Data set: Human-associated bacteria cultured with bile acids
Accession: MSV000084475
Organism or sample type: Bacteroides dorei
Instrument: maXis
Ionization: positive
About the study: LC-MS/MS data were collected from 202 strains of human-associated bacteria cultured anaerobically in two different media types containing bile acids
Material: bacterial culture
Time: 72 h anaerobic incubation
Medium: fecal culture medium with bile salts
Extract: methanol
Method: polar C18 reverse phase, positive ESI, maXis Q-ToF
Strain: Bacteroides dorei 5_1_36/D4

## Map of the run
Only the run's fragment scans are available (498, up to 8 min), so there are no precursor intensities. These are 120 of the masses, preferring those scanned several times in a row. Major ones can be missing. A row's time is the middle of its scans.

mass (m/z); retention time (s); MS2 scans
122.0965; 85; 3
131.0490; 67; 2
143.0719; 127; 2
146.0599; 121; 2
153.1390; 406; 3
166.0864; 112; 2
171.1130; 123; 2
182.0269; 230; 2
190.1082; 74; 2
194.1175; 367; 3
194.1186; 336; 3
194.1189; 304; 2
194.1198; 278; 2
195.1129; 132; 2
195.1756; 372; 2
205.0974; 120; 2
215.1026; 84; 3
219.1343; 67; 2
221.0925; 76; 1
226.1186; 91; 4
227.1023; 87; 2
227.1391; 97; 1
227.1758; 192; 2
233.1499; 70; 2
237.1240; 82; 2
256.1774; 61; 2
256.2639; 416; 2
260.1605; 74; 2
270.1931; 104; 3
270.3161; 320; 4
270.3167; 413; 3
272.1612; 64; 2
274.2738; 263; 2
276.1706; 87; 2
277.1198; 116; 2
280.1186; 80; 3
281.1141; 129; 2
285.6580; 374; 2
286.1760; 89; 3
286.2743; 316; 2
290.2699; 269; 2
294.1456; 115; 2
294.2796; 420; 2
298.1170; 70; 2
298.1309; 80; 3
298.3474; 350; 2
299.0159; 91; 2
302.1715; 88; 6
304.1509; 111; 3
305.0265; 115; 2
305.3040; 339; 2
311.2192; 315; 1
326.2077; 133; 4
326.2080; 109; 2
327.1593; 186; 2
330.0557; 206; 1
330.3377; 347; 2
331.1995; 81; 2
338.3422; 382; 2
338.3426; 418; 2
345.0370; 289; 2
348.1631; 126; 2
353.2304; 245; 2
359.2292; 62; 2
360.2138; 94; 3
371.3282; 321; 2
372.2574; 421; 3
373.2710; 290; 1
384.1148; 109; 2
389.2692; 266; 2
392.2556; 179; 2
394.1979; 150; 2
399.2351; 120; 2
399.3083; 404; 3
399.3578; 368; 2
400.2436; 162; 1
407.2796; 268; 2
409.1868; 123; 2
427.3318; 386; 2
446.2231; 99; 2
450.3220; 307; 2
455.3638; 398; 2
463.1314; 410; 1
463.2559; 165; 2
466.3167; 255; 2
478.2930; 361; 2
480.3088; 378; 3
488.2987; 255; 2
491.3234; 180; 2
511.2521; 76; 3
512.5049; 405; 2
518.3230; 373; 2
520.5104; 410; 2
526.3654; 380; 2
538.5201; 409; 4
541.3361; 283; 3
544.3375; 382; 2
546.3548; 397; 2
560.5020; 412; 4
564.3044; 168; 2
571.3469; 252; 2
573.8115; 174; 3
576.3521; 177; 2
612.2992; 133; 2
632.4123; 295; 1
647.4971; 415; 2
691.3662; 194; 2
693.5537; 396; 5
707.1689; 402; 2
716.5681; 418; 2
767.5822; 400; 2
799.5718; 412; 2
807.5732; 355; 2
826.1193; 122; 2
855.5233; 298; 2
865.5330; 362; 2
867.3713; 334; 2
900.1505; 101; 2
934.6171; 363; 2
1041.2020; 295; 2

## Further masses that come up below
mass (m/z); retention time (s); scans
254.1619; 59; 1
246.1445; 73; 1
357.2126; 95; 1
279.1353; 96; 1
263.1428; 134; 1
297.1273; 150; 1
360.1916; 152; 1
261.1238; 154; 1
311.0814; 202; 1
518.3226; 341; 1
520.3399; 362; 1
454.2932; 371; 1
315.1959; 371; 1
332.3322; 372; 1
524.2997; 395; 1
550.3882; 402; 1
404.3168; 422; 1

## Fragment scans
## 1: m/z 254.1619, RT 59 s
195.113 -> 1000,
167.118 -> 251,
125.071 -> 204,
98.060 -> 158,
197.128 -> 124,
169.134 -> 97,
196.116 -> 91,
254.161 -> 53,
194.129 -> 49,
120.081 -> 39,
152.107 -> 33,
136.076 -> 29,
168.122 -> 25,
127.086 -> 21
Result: Tentatively Verpacamide A, NC(N)=NCCCC1NC(=O)C2CCCN2C1=O or a related isomer (C11H19N5O2, [M+H]+). Class: Carboxylic acids and derivatives.
Assigned peaks:
  m/z 98.060 C5H8NO+ (loss of C6H12N4O)
  m/z 125.071 C6H9N2O+ (loss of C5H11N3O)
  m/z 167.118 C9H15N2O+ (loss of C2H5N3O)
  m/z 169.134 C9H17N2O+ (loss of C2H3N3O)
  m/z 194.129 C10H16N3O+ (loss of CH4N2O)
  m/z 195.113 C10H15N2O2+ (loss of CH5N3)
  m/z 197.128 C10H17N2O2+ (loss of CH3N3)
  m/z 254.161 precursor

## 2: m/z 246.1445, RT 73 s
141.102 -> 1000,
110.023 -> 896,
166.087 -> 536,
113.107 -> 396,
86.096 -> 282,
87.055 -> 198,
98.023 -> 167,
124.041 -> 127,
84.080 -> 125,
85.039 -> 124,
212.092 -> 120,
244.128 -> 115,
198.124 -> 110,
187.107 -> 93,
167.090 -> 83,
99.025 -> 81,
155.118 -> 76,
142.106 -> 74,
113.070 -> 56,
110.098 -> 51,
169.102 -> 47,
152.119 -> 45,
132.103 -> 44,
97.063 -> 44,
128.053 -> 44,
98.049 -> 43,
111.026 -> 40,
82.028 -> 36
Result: Tentatively Asn-Leu, CC(C)CC(NC(=O)C(N)CC(N)=O)C(=O)O or a related isomer (C10H19N3O4, [M+H]+). Class: Carboxylic acids and derivatives.
Assigned peaks:
  m/z 84.080 C5H10N+ (loss of C5H10N2O4)
  m/z 85.039 C3H5N2O+ (loss of C7H15NO3)
  m/z 86.096 C5H12N+ (loss of C5H8N2O4)
  m/z 87.055 C3H7N2O+ (loss of C7H13NO3)
  m/z 98.023 C4H4NO2+ (loss of C6H16N2O2)
  m/z 110.023 C5H4NO2+
  m/z 113.070 C5H9N2O+ (loss of C5H11NO3)
  m/z 113.107 C6H13N2+ (loss of C4H7NO4)
  m/z 132.103 C6H14NO2+ (loss of C4H6N2O2)
  m/z 141.102 C7H13N2O+ (loss of C3H7NO3)
  m/z 152.119 C8H14N3+ (loss of C2H6O4)
  m/z 155.118 C8H15N2O+ (loss of C2H5NO3)
  m/z 166.087 C9H12NO2+
  m/z 187.107 C8H15N2O3+ (loss of C2H5NO)
  m/z 198.124 C9H16N3O2+ (loss of CH4O2)

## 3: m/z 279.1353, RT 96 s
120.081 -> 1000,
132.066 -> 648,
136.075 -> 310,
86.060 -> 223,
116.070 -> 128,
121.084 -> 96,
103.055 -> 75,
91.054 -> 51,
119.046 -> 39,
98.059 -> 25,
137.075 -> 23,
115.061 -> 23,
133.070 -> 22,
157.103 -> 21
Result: Tentatively tyrosyl-proline, NC(Cc1ccc(O)cc1)C(=O)N1CCCC1C(=O)O or a related isomer (C14H18N2O4, [M+H]+). Class: Carboxylic acids and derivatives.
Assigned peaks:
  m/z 86.060 C4H8NO+ (loss of C10H11NO3)
  m/z 91.054 C7H7+ (loss of C7H12N2O4)
  m/z 103.055 C8H7+ (loss of C6H12N2O4)
  m/z 116.070 C5H10NO2+ (loss of C9H9NO2)
  m/z 120.081 C8H10N+ (loss of C6H9NO4)
  m/z 132.066 C5H10NO3+ (loss of C9H9NO)
  m/z 136.075 C8H10NO+ (loss of C6H9NO3)

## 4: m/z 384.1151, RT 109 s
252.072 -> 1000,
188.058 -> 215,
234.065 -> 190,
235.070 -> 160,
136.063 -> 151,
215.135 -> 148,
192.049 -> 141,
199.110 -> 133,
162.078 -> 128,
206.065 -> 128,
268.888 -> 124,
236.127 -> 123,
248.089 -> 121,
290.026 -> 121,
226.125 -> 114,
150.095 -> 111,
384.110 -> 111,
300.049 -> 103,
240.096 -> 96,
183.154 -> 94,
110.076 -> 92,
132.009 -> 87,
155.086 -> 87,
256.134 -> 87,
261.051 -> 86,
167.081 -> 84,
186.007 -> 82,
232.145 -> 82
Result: [M+H]+ of C14H17N5O8; probably S-N6-succinyladenosine, O=C(O)CC(Nc1ncnc2c1ncn2C1OC(CO)C(O)C1O)C(=O)O or a near isomer.
Possible structures for C14H17N5O8 [M+H]+ (probability):
  S-N6-succinyladenosine, O=C(O)CC(Nc1ncnc2c1ncn2C1OC(CO)C(O)C1O)C(=O)O, p=45%
  none of these, p=55%
Assigned peaks:
  m/z 136.063 C5H6N5+
  m/z 162.078 C7H8N5+
  m/z 167.081 C8H11N2O2+
  m/z 188.058 C10H8N2O2+•
  m/z 199.110 C12H13N3+•
  m/z 206.065 C7H12NO6+ (loss of C7H6N4O2)
  m/z 235.070 C11H11N2O4+ (loss of C3H7N3O4)
  m/z 252.072 C9H10N5O4+ (loss of C5H8O4)
  m/z 261.051 C12H9N2O5+ (loss of C2H9N3O3)
  m/z 300.049 C13H8N4O5+•

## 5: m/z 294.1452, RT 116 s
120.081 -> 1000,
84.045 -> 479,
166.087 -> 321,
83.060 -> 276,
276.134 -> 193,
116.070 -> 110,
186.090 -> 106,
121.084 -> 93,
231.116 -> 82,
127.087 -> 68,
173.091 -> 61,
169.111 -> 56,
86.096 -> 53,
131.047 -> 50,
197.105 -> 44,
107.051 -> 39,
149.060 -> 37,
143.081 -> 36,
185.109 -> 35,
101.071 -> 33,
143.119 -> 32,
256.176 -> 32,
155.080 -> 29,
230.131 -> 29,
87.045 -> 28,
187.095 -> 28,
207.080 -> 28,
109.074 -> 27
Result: [M+H]+ of C14H19N3O4; probably Gln-Phe, NC(=O)CCC(N)C(=O)NC(Cc1ccccc1)C(=O)O or a near isomer.
Assigned peaks:
  m/z 83.060 C4H7N2+
  m/z 84.045 C4H6NO+
  m/z 86.096 C5H12N+
  m/z 116.070 C5H10NO2+ (loss of C9H10N2O2)
  m/z 120.081 C8H10N+ (loss of C6H10N2O4)
  m/z 127.087 C6H11N2O+ (loss of C8H9NO3)
  m/z 166.087 C9H12NO2+ (loss of C5H8N2O2)
  m/z 276.134 C14H18N3O3+ (loss of H2O)

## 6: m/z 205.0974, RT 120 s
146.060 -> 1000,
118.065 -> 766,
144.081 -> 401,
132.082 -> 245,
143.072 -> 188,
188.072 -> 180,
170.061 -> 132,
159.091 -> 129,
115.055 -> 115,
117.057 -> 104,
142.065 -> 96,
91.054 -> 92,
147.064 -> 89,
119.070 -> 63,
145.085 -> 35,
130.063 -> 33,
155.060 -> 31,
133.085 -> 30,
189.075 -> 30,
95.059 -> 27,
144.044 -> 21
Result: Putatively Tryptophan (C11H12N2O2, [M+H]+): c1cccc2c(CC(N)C(=O)O)c[nH]c12 Regioisomers cannot be ruled out by MS2.
Assigned peaks:
  m/z 91.054 C7H7+ (loss of C4H6N2O2)
  m/z 115.055 C9H7+ (loss of C2H6N2O2)
  m/z 117.057 C8H7N+•
  m/z 118.065 C8H8N+ (loss of C3H5NO2)
  m/z 132.082 C9H10N+ (loss of C2H3NO2)
  m/z 142.065 C10H8N+ (loss of CH5NO2)
  m/z 143.072 C10H9N+•
  m/z 144.081 C10H10N+ (loss of CH3NO2)
  m/z 146.060 C9H8NO+ (loss of C2H5NO)
  m/z 159.091 C10H11N2+ tryptophan immonium
  m/z 170.061 C11H8NO+ (loss of H2O + NH3)

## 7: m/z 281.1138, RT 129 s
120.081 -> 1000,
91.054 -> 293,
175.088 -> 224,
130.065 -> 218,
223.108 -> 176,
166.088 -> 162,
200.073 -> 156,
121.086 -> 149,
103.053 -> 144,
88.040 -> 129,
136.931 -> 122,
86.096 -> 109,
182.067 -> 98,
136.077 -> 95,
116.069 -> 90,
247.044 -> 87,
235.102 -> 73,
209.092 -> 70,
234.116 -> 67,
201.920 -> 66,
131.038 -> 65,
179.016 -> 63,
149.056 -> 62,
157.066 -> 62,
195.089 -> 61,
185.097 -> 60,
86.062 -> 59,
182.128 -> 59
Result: Tentatively Asp-Phe, NC(CC(=O)O)C(=O)NC(Cc1ccccc1)C(=O)O or a related isomer (C13H16N2O5, [M+H]+). Class: Carboxylic acids and derivatives.
Assigned peaks:
  m/z 86.096 C5H12N+ (loss of C8H5NO5)
  m/z 88.040 C3H6NO2+ (loss of C10H11NO3)
  m/z 91.054 C7H7+ (loss of C6H10N2O5)
  m/z 120.081 C8H10N+ (loss of C5H7NO5)
  m/z 130.065 C9H8N+ (loss of C4H9NO5)
  m/z 149.056 C4H9N2O4+ (loss of C9H8O)
  m/z 209.092 C10H13N2O3+ (loss of C3H4O2)
  m/z 223.108 C11H15N2O3+ (loss of C2H2O2)

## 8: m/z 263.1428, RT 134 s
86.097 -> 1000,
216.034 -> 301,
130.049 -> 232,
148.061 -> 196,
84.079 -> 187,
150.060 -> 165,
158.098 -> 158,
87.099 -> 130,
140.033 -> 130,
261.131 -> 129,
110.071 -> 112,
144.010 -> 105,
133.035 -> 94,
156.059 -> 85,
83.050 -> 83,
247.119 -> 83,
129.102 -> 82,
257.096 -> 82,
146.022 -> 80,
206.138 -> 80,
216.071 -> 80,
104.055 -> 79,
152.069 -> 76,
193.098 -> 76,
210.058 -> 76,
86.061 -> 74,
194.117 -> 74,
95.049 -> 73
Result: Tentatively Leu-met, CSCCC(NC(=O)C(N)CC(C)C)C(=O)O or a related isomer (C11H22N2O3S, [M+H]+).

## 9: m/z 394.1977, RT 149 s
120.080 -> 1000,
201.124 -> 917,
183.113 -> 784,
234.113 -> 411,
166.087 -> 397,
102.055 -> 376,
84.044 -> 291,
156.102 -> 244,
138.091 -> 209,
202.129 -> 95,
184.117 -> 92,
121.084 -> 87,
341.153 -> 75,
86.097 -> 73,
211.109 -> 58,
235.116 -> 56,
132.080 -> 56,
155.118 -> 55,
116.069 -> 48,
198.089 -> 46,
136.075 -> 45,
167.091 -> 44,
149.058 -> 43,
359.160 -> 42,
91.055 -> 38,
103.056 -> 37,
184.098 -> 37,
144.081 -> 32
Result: Level 3: C19H27N3O6 | [M+H]+ | Glu-Val-Phe or isomer | CC(C)C(NC(=O)C(N)CCC(=O)O)C(=O)NC(Cc1ccccc1)C(=O)O.
Assigned peaks:
  m/z 84.044 C4H6NO+
  m/z 102.055 C4H8NO2+
  m/z 120.080 C8H10N+
  m/z 138.091 C8H12NO+
  m/z 156.102 C8H14NO2+
  m/z 166.087 C9H12NO2+
  m/z 183.113 C9H15N2O2+
  m/z 201.124 C9H17N2O3+ (loss of C10H11NO3)

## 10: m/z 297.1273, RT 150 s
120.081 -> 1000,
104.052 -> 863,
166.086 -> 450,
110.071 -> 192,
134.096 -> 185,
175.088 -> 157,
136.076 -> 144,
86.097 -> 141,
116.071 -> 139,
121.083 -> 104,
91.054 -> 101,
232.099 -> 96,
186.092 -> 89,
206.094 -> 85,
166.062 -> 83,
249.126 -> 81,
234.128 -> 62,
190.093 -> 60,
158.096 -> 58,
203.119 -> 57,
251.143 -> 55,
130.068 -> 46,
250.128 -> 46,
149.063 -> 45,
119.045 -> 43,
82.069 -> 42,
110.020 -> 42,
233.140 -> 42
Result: [M+H]+ of C14H20N2O3S; probably H-Met-Phe-OH, CSCCC(N)C(=O)NC(Cc1ccccc1)C(=O)O or a near isomer. Class: Carboxylic acids and derivatives.
Possible structures for C14H20N2O3S [M+H]+ (probability):
  H-Met-Phe-OH, CSCCC(N)C(=O)NC(Cc1ccccc1)C(=O)O, p=47%
  none of these, p=53%
Assigned peaks:
  m/z 86.097 C5H12N+
  m/z 91.054 C7H7+
  m/z 104.052 C4H10NS+ (loss of C10H11NO3)
  m/z 116.071 C5H10NO2+ (loss of C9H11NOS)
  m/z 119.045 C3H7N2O3+ (loss of C11H14S)
  m/z 120.081 C8H10N+ (loss of C6H11NO3S)
  m/z 130.068 C6H12NS+ (loss of C8H9NO3)
  m/z 134.096 C9H12N+ (loss of C5H9NO3S)
  m/z 136.076 C8H10NO+ (loss of C6H11NO2S)
  m/z 149.063 C6H13O2S+ (loss of C8H8N2O)
  m/z 158.096 C11H12N+ (loss of C3H9NO3S)
  m/z 166.086 C9H12NO2+ (loss of C5H9NOS)
  m/z 186.092 C12H12NO+
  m/z 203.119 C12H15N2O+ (loss of C2H6O2S)
  m/z 232.099 C10H18NO3S+ (loss of C4H3N)

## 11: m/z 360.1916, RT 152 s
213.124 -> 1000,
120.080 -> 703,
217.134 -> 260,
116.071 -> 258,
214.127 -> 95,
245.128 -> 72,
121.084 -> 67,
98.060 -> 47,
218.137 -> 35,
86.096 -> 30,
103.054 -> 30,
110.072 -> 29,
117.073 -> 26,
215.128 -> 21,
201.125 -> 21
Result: [M+H]+ of C19H25N3O4; probably Phe-Pro-Pro, NC(Cc1ccccc1)C(=O)N1CCCC1C(=O)N1CCCC1C(=O)O or a near isomer. Class: Polypeptides.
Assigned peaks:
  m/z 98.060 C5H8NO+
  m/z 116.071 C5H10NO2+
  m/z 120.080 C8H10N+
  m/z 213.124 C10H17N2O3+ (loss of C9H9NO)
  m/z 217.134 C13H17N2O+ (loss of C6H9NO3)
  m/z 245.128 C14H17N2O2+ (loss of C5H9NO2)

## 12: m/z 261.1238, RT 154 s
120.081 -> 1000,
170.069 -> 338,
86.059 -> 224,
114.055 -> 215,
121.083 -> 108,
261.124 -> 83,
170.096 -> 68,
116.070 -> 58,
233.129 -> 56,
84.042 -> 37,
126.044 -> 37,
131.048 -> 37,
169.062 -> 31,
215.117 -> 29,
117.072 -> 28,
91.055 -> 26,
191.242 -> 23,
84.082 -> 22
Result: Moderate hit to cyclo(Phe-4-Hyp), O=C1NC(Cc2ccccc2)C(=O)N2CC(O)CC12; C14H16N2O3 as [M+H]+. The formula is firmer than the structure. Class: Organic acids and derivatives / Carboxylic acids and derivatives.
Assigned peaks:
  m/z 114.055 C5H8NO2+ (loss of C9H9NO)
  m/z 120.081 C8H10N+ (loss of C6H7NO3)
  m/z 131.048 C9H7O+ (loss of C5H10N2O2)
  m/z 170.069 C7H10N2O3+•
  m/z 215.117 C13H15N2O+ (loss of CH2O2)
  m/z 233.129 C13H17N2O2+ (loss of CO)
  m/z 261.124 precursor

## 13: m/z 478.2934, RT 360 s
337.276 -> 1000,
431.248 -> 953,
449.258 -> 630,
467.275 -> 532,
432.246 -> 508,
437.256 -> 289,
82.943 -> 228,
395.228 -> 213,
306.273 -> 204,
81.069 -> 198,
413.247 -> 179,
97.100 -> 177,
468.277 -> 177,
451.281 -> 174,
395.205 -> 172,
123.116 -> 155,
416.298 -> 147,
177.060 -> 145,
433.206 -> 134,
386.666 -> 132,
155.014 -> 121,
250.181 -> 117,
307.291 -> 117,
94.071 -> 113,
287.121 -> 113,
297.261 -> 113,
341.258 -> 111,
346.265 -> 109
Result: lysophosphatidylethanolamine; LPE 18:2; C23H44NO7P; [M+H]+.
Assigned peaks:
  m/z 81.069 C6H9+
  m/z 123.116 C9H15+
  m/z 250.181 C15H24NO2+
  m/z 413.247 C22H38O5P+
  m/z 451.281 C22H44O7P+ (loss of HCN)

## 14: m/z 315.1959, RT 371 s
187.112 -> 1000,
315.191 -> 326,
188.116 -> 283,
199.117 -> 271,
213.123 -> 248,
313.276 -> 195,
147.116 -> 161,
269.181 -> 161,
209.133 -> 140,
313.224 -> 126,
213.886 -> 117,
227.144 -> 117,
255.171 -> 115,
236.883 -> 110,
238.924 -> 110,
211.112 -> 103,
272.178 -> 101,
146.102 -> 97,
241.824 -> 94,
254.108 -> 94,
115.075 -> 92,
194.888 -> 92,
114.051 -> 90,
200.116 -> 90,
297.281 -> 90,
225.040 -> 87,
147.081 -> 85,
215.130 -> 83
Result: [M+H]+ of C20H26O3; probably CC(C)c1ccc2c(c1)C(=O)CC1C(C)(C(=O)O)CCCC21C or a near isomer.

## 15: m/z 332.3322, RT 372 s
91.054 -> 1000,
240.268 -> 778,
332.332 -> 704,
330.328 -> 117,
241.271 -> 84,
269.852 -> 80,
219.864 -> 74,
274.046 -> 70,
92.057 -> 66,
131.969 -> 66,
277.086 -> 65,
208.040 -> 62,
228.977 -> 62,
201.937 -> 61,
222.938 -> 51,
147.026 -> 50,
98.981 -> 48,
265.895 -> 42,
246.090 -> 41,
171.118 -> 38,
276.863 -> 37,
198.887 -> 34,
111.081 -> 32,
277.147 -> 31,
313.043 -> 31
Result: [M]+ of C23H42N; probably Benzyl-dimethyl-tetradecylammonium, CCCCCCCCCCCCCC[N+](C)(C)Cc1ccccc1 or a near isomer. Class: Benzene and substituted derivatives. A better scan would help confirm this.
Possible structures for C23H42N [M]+ (probability):
  Benzyl-dimethyl-tetradecylammonium, CCCCCCCCCCCCCC[N+](C)(C)Cc1ccccc1, p=35%
  benzyl-dodecyl-methyl-propylazanium, CCCCCCCCCCCC[N+](C)(CCC)Cc1ccccc1, p=3%
  none of these, p=62%
Assigned peaks:
  m/z 91.054 C7H7+
  m/z 240.268 C16H34N+ (loss of C7H8)
  m/z 332.332 precursor

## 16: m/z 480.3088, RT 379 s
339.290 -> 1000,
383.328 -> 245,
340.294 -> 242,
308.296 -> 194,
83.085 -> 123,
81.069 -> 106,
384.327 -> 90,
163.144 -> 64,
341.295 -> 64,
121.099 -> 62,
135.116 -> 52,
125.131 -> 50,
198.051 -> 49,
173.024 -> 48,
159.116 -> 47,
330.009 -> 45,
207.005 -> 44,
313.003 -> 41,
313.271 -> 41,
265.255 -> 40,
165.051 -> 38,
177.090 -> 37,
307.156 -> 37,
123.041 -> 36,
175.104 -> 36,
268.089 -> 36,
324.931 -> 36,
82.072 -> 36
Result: Lipid: LPE 18:1 (C23H46NO7P, [M+H]+). The chain is known only by its carbons and double bonds.
Assigned peaks:
  m/z 81.069 C6H9+
  m/z 83.085 C6H11+
  m/z 159.116 C12H15+
  m/z 198.051 C5H13NO5P+
  m/z 207.005 C6H8O6P+
  m/z 308.296 C20H38NO+ (loss of C3H9O6P)
  m/z 339.290 C21H39O3+ (loss of C2H8NO4P)

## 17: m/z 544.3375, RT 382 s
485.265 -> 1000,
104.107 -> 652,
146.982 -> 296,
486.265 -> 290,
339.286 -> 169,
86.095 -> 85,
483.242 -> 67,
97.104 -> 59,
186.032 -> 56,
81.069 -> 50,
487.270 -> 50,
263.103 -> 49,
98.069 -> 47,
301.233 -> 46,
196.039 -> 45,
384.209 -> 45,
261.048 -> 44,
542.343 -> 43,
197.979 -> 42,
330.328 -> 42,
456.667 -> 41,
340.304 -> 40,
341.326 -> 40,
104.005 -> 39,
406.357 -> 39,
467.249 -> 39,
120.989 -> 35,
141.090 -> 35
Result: [M+Na]+ of C26H52NO7P. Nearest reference: LPC 18:1; the fit is partial. Double-bond position and branching are not determined. Belongs to lysophosphatidylcholine.
Assigned peaks:
  m/z 81.069 C6H9+
  m/z 104.107 C5H14NO+
  m/z 146.982 C2H5NaO4P+
  m/z 339.286 C19H40NaO3+
  m/z 485.265 C23H43NaO7P+ (loss of C3H9N)

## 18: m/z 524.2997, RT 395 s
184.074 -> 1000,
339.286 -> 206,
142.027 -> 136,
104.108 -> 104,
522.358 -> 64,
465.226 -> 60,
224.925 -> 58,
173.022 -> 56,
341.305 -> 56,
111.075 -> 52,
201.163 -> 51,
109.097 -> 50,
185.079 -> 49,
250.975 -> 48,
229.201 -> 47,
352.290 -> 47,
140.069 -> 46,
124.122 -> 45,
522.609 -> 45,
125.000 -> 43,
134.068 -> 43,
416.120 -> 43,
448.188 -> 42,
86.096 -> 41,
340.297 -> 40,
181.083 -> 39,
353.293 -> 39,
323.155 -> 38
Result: Tentatively the lipid LPS 18:1 (C24H46NO9P, [M+H]+).
Assigned peaks:
  m/z 86.096 C5H12N+
  m/z 125.000 C2H6O4P+
  m/z 142.027 C2H9NO4P+
  m/z 184.074 C5H15NO4P+
  m/z 201.163 C15H21+
  m/z 341.305 C21H41O3+ (loss of C3H6NO6P)
  m/z 465.226 C21H38O9P+ (loss of C3H9N)

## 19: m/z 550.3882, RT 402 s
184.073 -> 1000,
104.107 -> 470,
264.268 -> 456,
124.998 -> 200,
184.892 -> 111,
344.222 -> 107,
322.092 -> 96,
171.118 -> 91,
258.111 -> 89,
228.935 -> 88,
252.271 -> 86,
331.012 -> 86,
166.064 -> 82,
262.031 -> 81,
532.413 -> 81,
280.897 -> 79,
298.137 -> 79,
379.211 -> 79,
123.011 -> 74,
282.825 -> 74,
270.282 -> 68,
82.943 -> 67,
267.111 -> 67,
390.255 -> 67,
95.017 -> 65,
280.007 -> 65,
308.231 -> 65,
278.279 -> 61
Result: lysophosphatidylcholine; LPC 20:1; C28H56NO7P; [M+H]+. The chain is known only by its carbons and double bonds.
Assigned peaks:
  m/z 104.107 C5H14NO+
  m/z 166.064 C12H8N+
  m/z 171.118 C13H15+
  m/z 184.073 C5H15NO4P+
  m/z 258.111 C8H21NO6P+
  m/z 264.268 C18H34N+

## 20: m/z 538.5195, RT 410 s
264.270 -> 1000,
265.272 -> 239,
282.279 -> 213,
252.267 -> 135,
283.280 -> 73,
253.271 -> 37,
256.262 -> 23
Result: The fragments point to ceramide: Cer 18:1;O2/16:0, C34H67NO3, [M+H]+.
Assigned peaks:
  m/z 282.279 C18H36NO+

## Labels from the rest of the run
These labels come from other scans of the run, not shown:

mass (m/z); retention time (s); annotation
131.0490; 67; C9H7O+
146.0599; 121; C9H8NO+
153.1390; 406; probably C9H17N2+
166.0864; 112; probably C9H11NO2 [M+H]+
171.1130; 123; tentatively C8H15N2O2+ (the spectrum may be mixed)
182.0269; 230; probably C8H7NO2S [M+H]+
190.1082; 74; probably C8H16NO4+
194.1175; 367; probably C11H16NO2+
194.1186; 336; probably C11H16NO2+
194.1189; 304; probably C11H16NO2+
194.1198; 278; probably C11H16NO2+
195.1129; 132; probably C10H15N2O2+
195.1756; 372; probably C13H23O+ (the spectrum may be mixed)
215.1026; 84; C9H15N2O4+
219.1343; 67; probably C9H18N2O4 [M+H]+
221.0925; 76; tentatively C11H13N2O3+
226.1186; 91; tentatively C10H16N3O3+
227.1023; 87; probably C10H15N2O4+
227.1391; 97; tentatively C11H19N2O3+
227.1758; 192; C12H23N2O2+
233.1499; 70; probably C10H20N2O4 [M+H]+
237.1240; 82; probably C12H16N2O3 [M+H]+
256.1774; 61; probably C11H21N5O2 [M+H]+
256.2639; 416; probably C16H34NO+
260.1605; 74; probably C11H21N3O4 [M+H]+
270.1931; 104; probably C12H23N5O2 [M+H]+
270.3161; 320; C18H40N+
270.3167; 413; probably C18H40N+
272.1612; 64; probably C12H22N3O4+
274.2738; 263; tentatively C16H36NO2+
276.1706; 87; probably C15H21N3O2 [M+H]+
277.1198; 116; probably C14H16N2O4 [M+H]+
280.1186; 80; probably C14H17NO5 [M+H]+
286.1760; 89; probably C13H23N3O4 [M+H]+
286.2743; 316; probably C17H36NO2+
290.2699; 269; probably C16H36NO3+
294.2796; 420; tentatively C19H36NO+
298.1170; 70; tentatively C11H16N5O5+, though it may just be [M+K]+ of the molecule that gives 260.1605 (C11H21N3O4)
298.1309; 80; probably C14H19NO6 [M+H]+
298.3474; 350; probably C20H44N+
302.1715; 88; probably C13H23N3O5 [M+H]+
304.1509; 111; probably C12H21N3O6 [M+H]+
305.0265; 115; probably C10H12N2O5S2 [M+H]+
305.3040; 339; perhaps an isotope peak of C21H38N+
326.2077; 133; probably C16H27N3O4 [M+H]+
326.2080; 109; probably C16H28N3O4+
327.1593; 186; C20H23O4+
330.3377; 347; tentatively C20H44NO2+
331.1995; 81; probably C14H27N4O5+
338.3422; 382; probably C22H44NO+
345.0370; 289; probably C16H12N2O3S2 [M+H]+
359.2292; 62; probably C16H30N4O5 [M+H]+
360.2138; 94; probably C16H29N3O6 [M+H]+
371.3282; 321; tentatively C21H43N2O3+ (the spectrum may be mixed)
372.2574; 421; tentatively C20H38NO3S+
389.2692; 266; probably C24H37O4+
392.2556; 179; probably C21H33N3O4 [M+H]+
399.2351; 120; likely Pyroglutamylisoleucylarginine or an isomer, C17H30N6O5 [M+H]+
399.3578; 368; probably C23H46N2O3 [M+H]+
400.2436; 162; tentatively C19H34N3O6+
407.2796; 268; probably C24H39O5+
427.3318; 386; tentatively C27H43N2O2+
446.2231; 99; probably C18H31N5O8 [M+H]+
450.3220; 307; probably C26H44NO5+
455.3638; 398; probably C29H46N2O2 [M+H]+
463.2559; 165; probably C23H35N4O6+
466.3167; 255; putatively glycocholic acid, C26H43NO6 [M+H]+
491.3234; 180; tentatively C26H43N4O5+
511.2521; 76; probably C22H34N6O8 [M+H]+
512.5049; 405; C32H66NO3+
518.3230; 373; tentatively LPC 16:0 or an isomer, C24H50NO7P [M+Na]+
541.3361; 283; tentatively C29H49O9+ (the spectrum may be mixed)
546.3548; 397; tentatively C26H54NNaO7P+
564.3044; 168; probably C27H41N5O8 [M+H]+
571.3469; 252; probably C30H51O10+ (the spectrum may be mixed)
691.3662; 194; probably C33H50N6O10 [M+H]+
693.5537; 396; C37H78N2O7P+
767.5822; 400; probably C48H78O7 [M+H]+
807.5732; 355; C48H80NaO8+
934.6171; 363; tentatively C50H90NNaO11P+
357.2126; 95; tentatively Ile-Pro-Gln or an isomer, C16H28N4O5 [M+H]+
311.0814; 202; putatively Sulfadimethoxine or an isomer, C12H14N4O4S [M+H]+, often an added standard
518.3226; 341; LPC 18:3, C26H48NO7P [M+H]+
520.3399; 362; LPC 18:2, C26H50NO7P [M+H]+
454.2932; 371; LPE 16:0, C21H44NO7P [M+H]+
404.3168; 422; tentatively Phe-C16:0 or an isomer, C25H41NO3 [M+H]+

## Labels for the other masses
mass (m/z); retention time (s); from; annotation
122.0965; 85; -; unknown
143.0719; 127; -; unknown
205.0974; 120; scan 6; putatively Tryptophan, C11H12N2O2 [M+H]+
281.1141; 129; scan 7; tentatively Asp-Phe or an isomer, C13H16N2O5 [M+H]+
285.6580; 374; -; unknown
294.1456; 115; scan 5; likely Gln-Phe or an isomer, C14H19N3O4 [M+H]+
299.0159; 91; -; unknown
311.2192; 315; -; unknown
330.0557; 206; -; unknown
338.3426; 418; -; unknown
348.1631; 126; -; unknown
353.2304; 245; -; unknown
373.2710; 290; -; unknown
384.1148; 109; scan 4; likely S-N6-succinyladenosine or an isomer, C14H17N5O8 [M+H]+
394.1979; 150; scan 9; tentatively Glu-Val-Phe or an isomer, C19H27N3O6 [M+H]+
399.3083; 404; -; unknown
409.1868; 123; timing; probably [2M+H]+ of the molecule that gives 205.0974 (putatively Tryptophan)
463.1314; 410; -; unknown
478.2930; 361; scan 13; LPE 18:2, C23H44NO7P [M+H]+
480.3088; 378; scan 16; LPE 18:1, C23H46NO7P [M+H]+
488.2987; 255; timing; probably [M+Na]+ of the molecule that gives 466.3167 (putatively glycocholic acid)
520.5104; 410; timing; probably [M+H-H2O]+ of the molecule that gives 538.5201 (Cer 18:1;O2/16:0)
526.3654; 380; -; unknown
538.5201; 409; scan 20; Cer 18:1;O2/16:0, C34H67NO3 [M+H]+
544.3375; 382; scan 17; tentatively LPC 18:1 or an isomer, C26H52NO7P [M+Na]+
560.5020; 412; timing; probably [M+Na]+ of the molecule that gives 538.5201 (Cer 18:1;O2/16:0)
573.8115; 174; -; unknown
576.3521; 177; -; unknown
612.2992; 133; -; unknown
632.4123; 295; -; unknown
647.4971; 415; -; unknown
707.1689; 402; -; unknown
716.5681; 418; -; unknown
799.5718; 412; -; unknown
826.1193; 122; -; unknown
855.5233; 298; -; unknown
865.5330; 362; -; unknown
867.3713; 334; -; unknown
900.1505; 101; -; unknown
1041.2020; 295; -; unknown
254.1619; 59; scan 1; tentatively Verpacamide A or an isomer, C11H19N5O2 [M+H]+
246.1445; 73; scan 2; tentatively Asn-Leu or an isomer, C10H19N3O4 [M+H]+
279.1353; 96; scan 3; tentatively tyrosyl-proline or an isomer, C14H18N2O4 [M+H]+
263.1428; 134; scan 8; tentatively Leu-met or an isomer, C11H22N2O3S [M+H]+
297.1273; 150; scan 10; likely H-Met-Phe-OH or an isomer, C14H20N2O3S [M+H]+
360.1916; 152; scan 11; likely Phe-Pro-Pro or an isomer, C19H25N3O4 [M+H]+
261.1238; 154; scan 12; tentatively cyclo(Phe-4-Hyp) or an isomer, C14H16N2O3 [M+H]+
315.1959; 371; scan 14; likely CC(C)c1ccc2c(c1)C(=O)CC1C(C)(C(=O)O)CCCC21C or an isomer, C20H26O3 [M+H]+
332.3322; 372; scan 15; likely Benzyl-dimethyl-tetradecylammonium or an isomer, C23H42N [M]+, usually a lab contaminant
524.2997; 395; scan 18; tentatively LPS 18:1, C24H46NO9P [M+H]+
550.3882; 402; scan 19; LPC 20:1, C28H56NO7P [M+H]+

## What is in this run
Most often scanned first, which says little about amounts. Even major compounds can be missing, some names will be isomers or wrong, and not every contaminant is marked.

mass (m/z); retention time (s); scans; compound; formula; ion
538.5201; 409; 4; Cer 18:1;O2/16:0; C34H67NO3; [M+H]+
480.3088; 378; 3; LPE 18:1; C23H46NO7P; [M+H]+
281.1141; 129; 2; tentatively Asp-Phe or an isomer; C13H16N2O5; [M+H]+
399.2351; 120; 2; likely Pyroglutamylisoleucylarginine or an isomer; C17H30N6O5; [M+H]+
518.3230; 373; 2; tentatively LPC 16:0 or an isomer; C24H50NO7P; [M+Na]+
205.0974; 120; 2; putatively Tryptophan; C11H12N2O2; [M+H]+
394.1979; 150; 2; tentatively Glu-Val-Phe or an isomer; C19H27N3O6; [M+H]+
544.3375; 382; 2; tentatively LPC 18:1 or an isomer; C26H52NO7P; [M+Na]+
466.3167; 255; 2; putatively glycocholic acid; C26H43NO6; [M+H]+
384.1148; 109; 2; likely S-N6-succinyladenosine or an isomer; C14H17N5O8; [M+H]+
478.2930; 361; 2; LPE 18:2; C23H44NO7P; [M+H]+
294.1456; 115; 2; likely Gln-Phe or an isomer; C14H19N3O4; [M+H]+
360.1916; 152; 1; likely Phe-Pro-Pro or an isomer; C19H25N3O4; [M+H]+
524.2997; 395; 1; tentatively LPS 18:1; C24H46NO9P; [M+H]+
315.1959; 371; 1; likely CC(C)c1ccc2c(c1)C(=O)CC1C(C)(C(=O)O)CCCC21C or an isomer; C20H26O3; [M+H]+
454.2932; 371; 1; LPE 16:0; C21H44NO7P; [M+H]+
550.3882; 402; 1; LPC 20:1; C28H56NO7P; [M+H]+
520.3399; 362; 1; LPC 18:2; C26H50NO7P; [M+H]+
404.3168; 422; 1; tentatively Phe-C16:0 or an isomer; C25H41NO3; [M+H]+
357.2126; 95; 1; tentatively Ile-Pro-Gln or an isomer; C16H28N4O5; [M+H]+
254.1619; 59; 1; tentatively Verpacamide A or an isomer; C11H19N5O2; [M+H]+
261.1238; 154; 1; tentatively cyclo(Phe-4-Hyp) or an isomer; C14H16N2O3; [M+H]+
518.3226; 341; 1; LPC 18:3; C26H48NO7P; [M+H]+
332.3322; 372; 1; likely Benzyl-dimethyl-tetradecylammonium or an isomer, usually a lab contaminant; C23H42N; [M]+
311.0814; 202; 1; putatively Sulfadimethoxine or an isomer, often an added standard; C12H14N4O4S; [M+H]+
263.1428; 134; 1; tentatively Leu-met or an isomer; C11H22N2O3S; [M+H]+
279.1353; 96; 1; tentatively tyrosyl-proline or an isomer; C14H18N2O4; [M+H]+
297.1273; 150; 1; likely H-Met-Phe-OH or an isomer; C14H20N2O3S; [M+H]+
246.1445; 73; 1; tentatively Asn-Leu or an isomer; C10H19N3O4; [M+H]+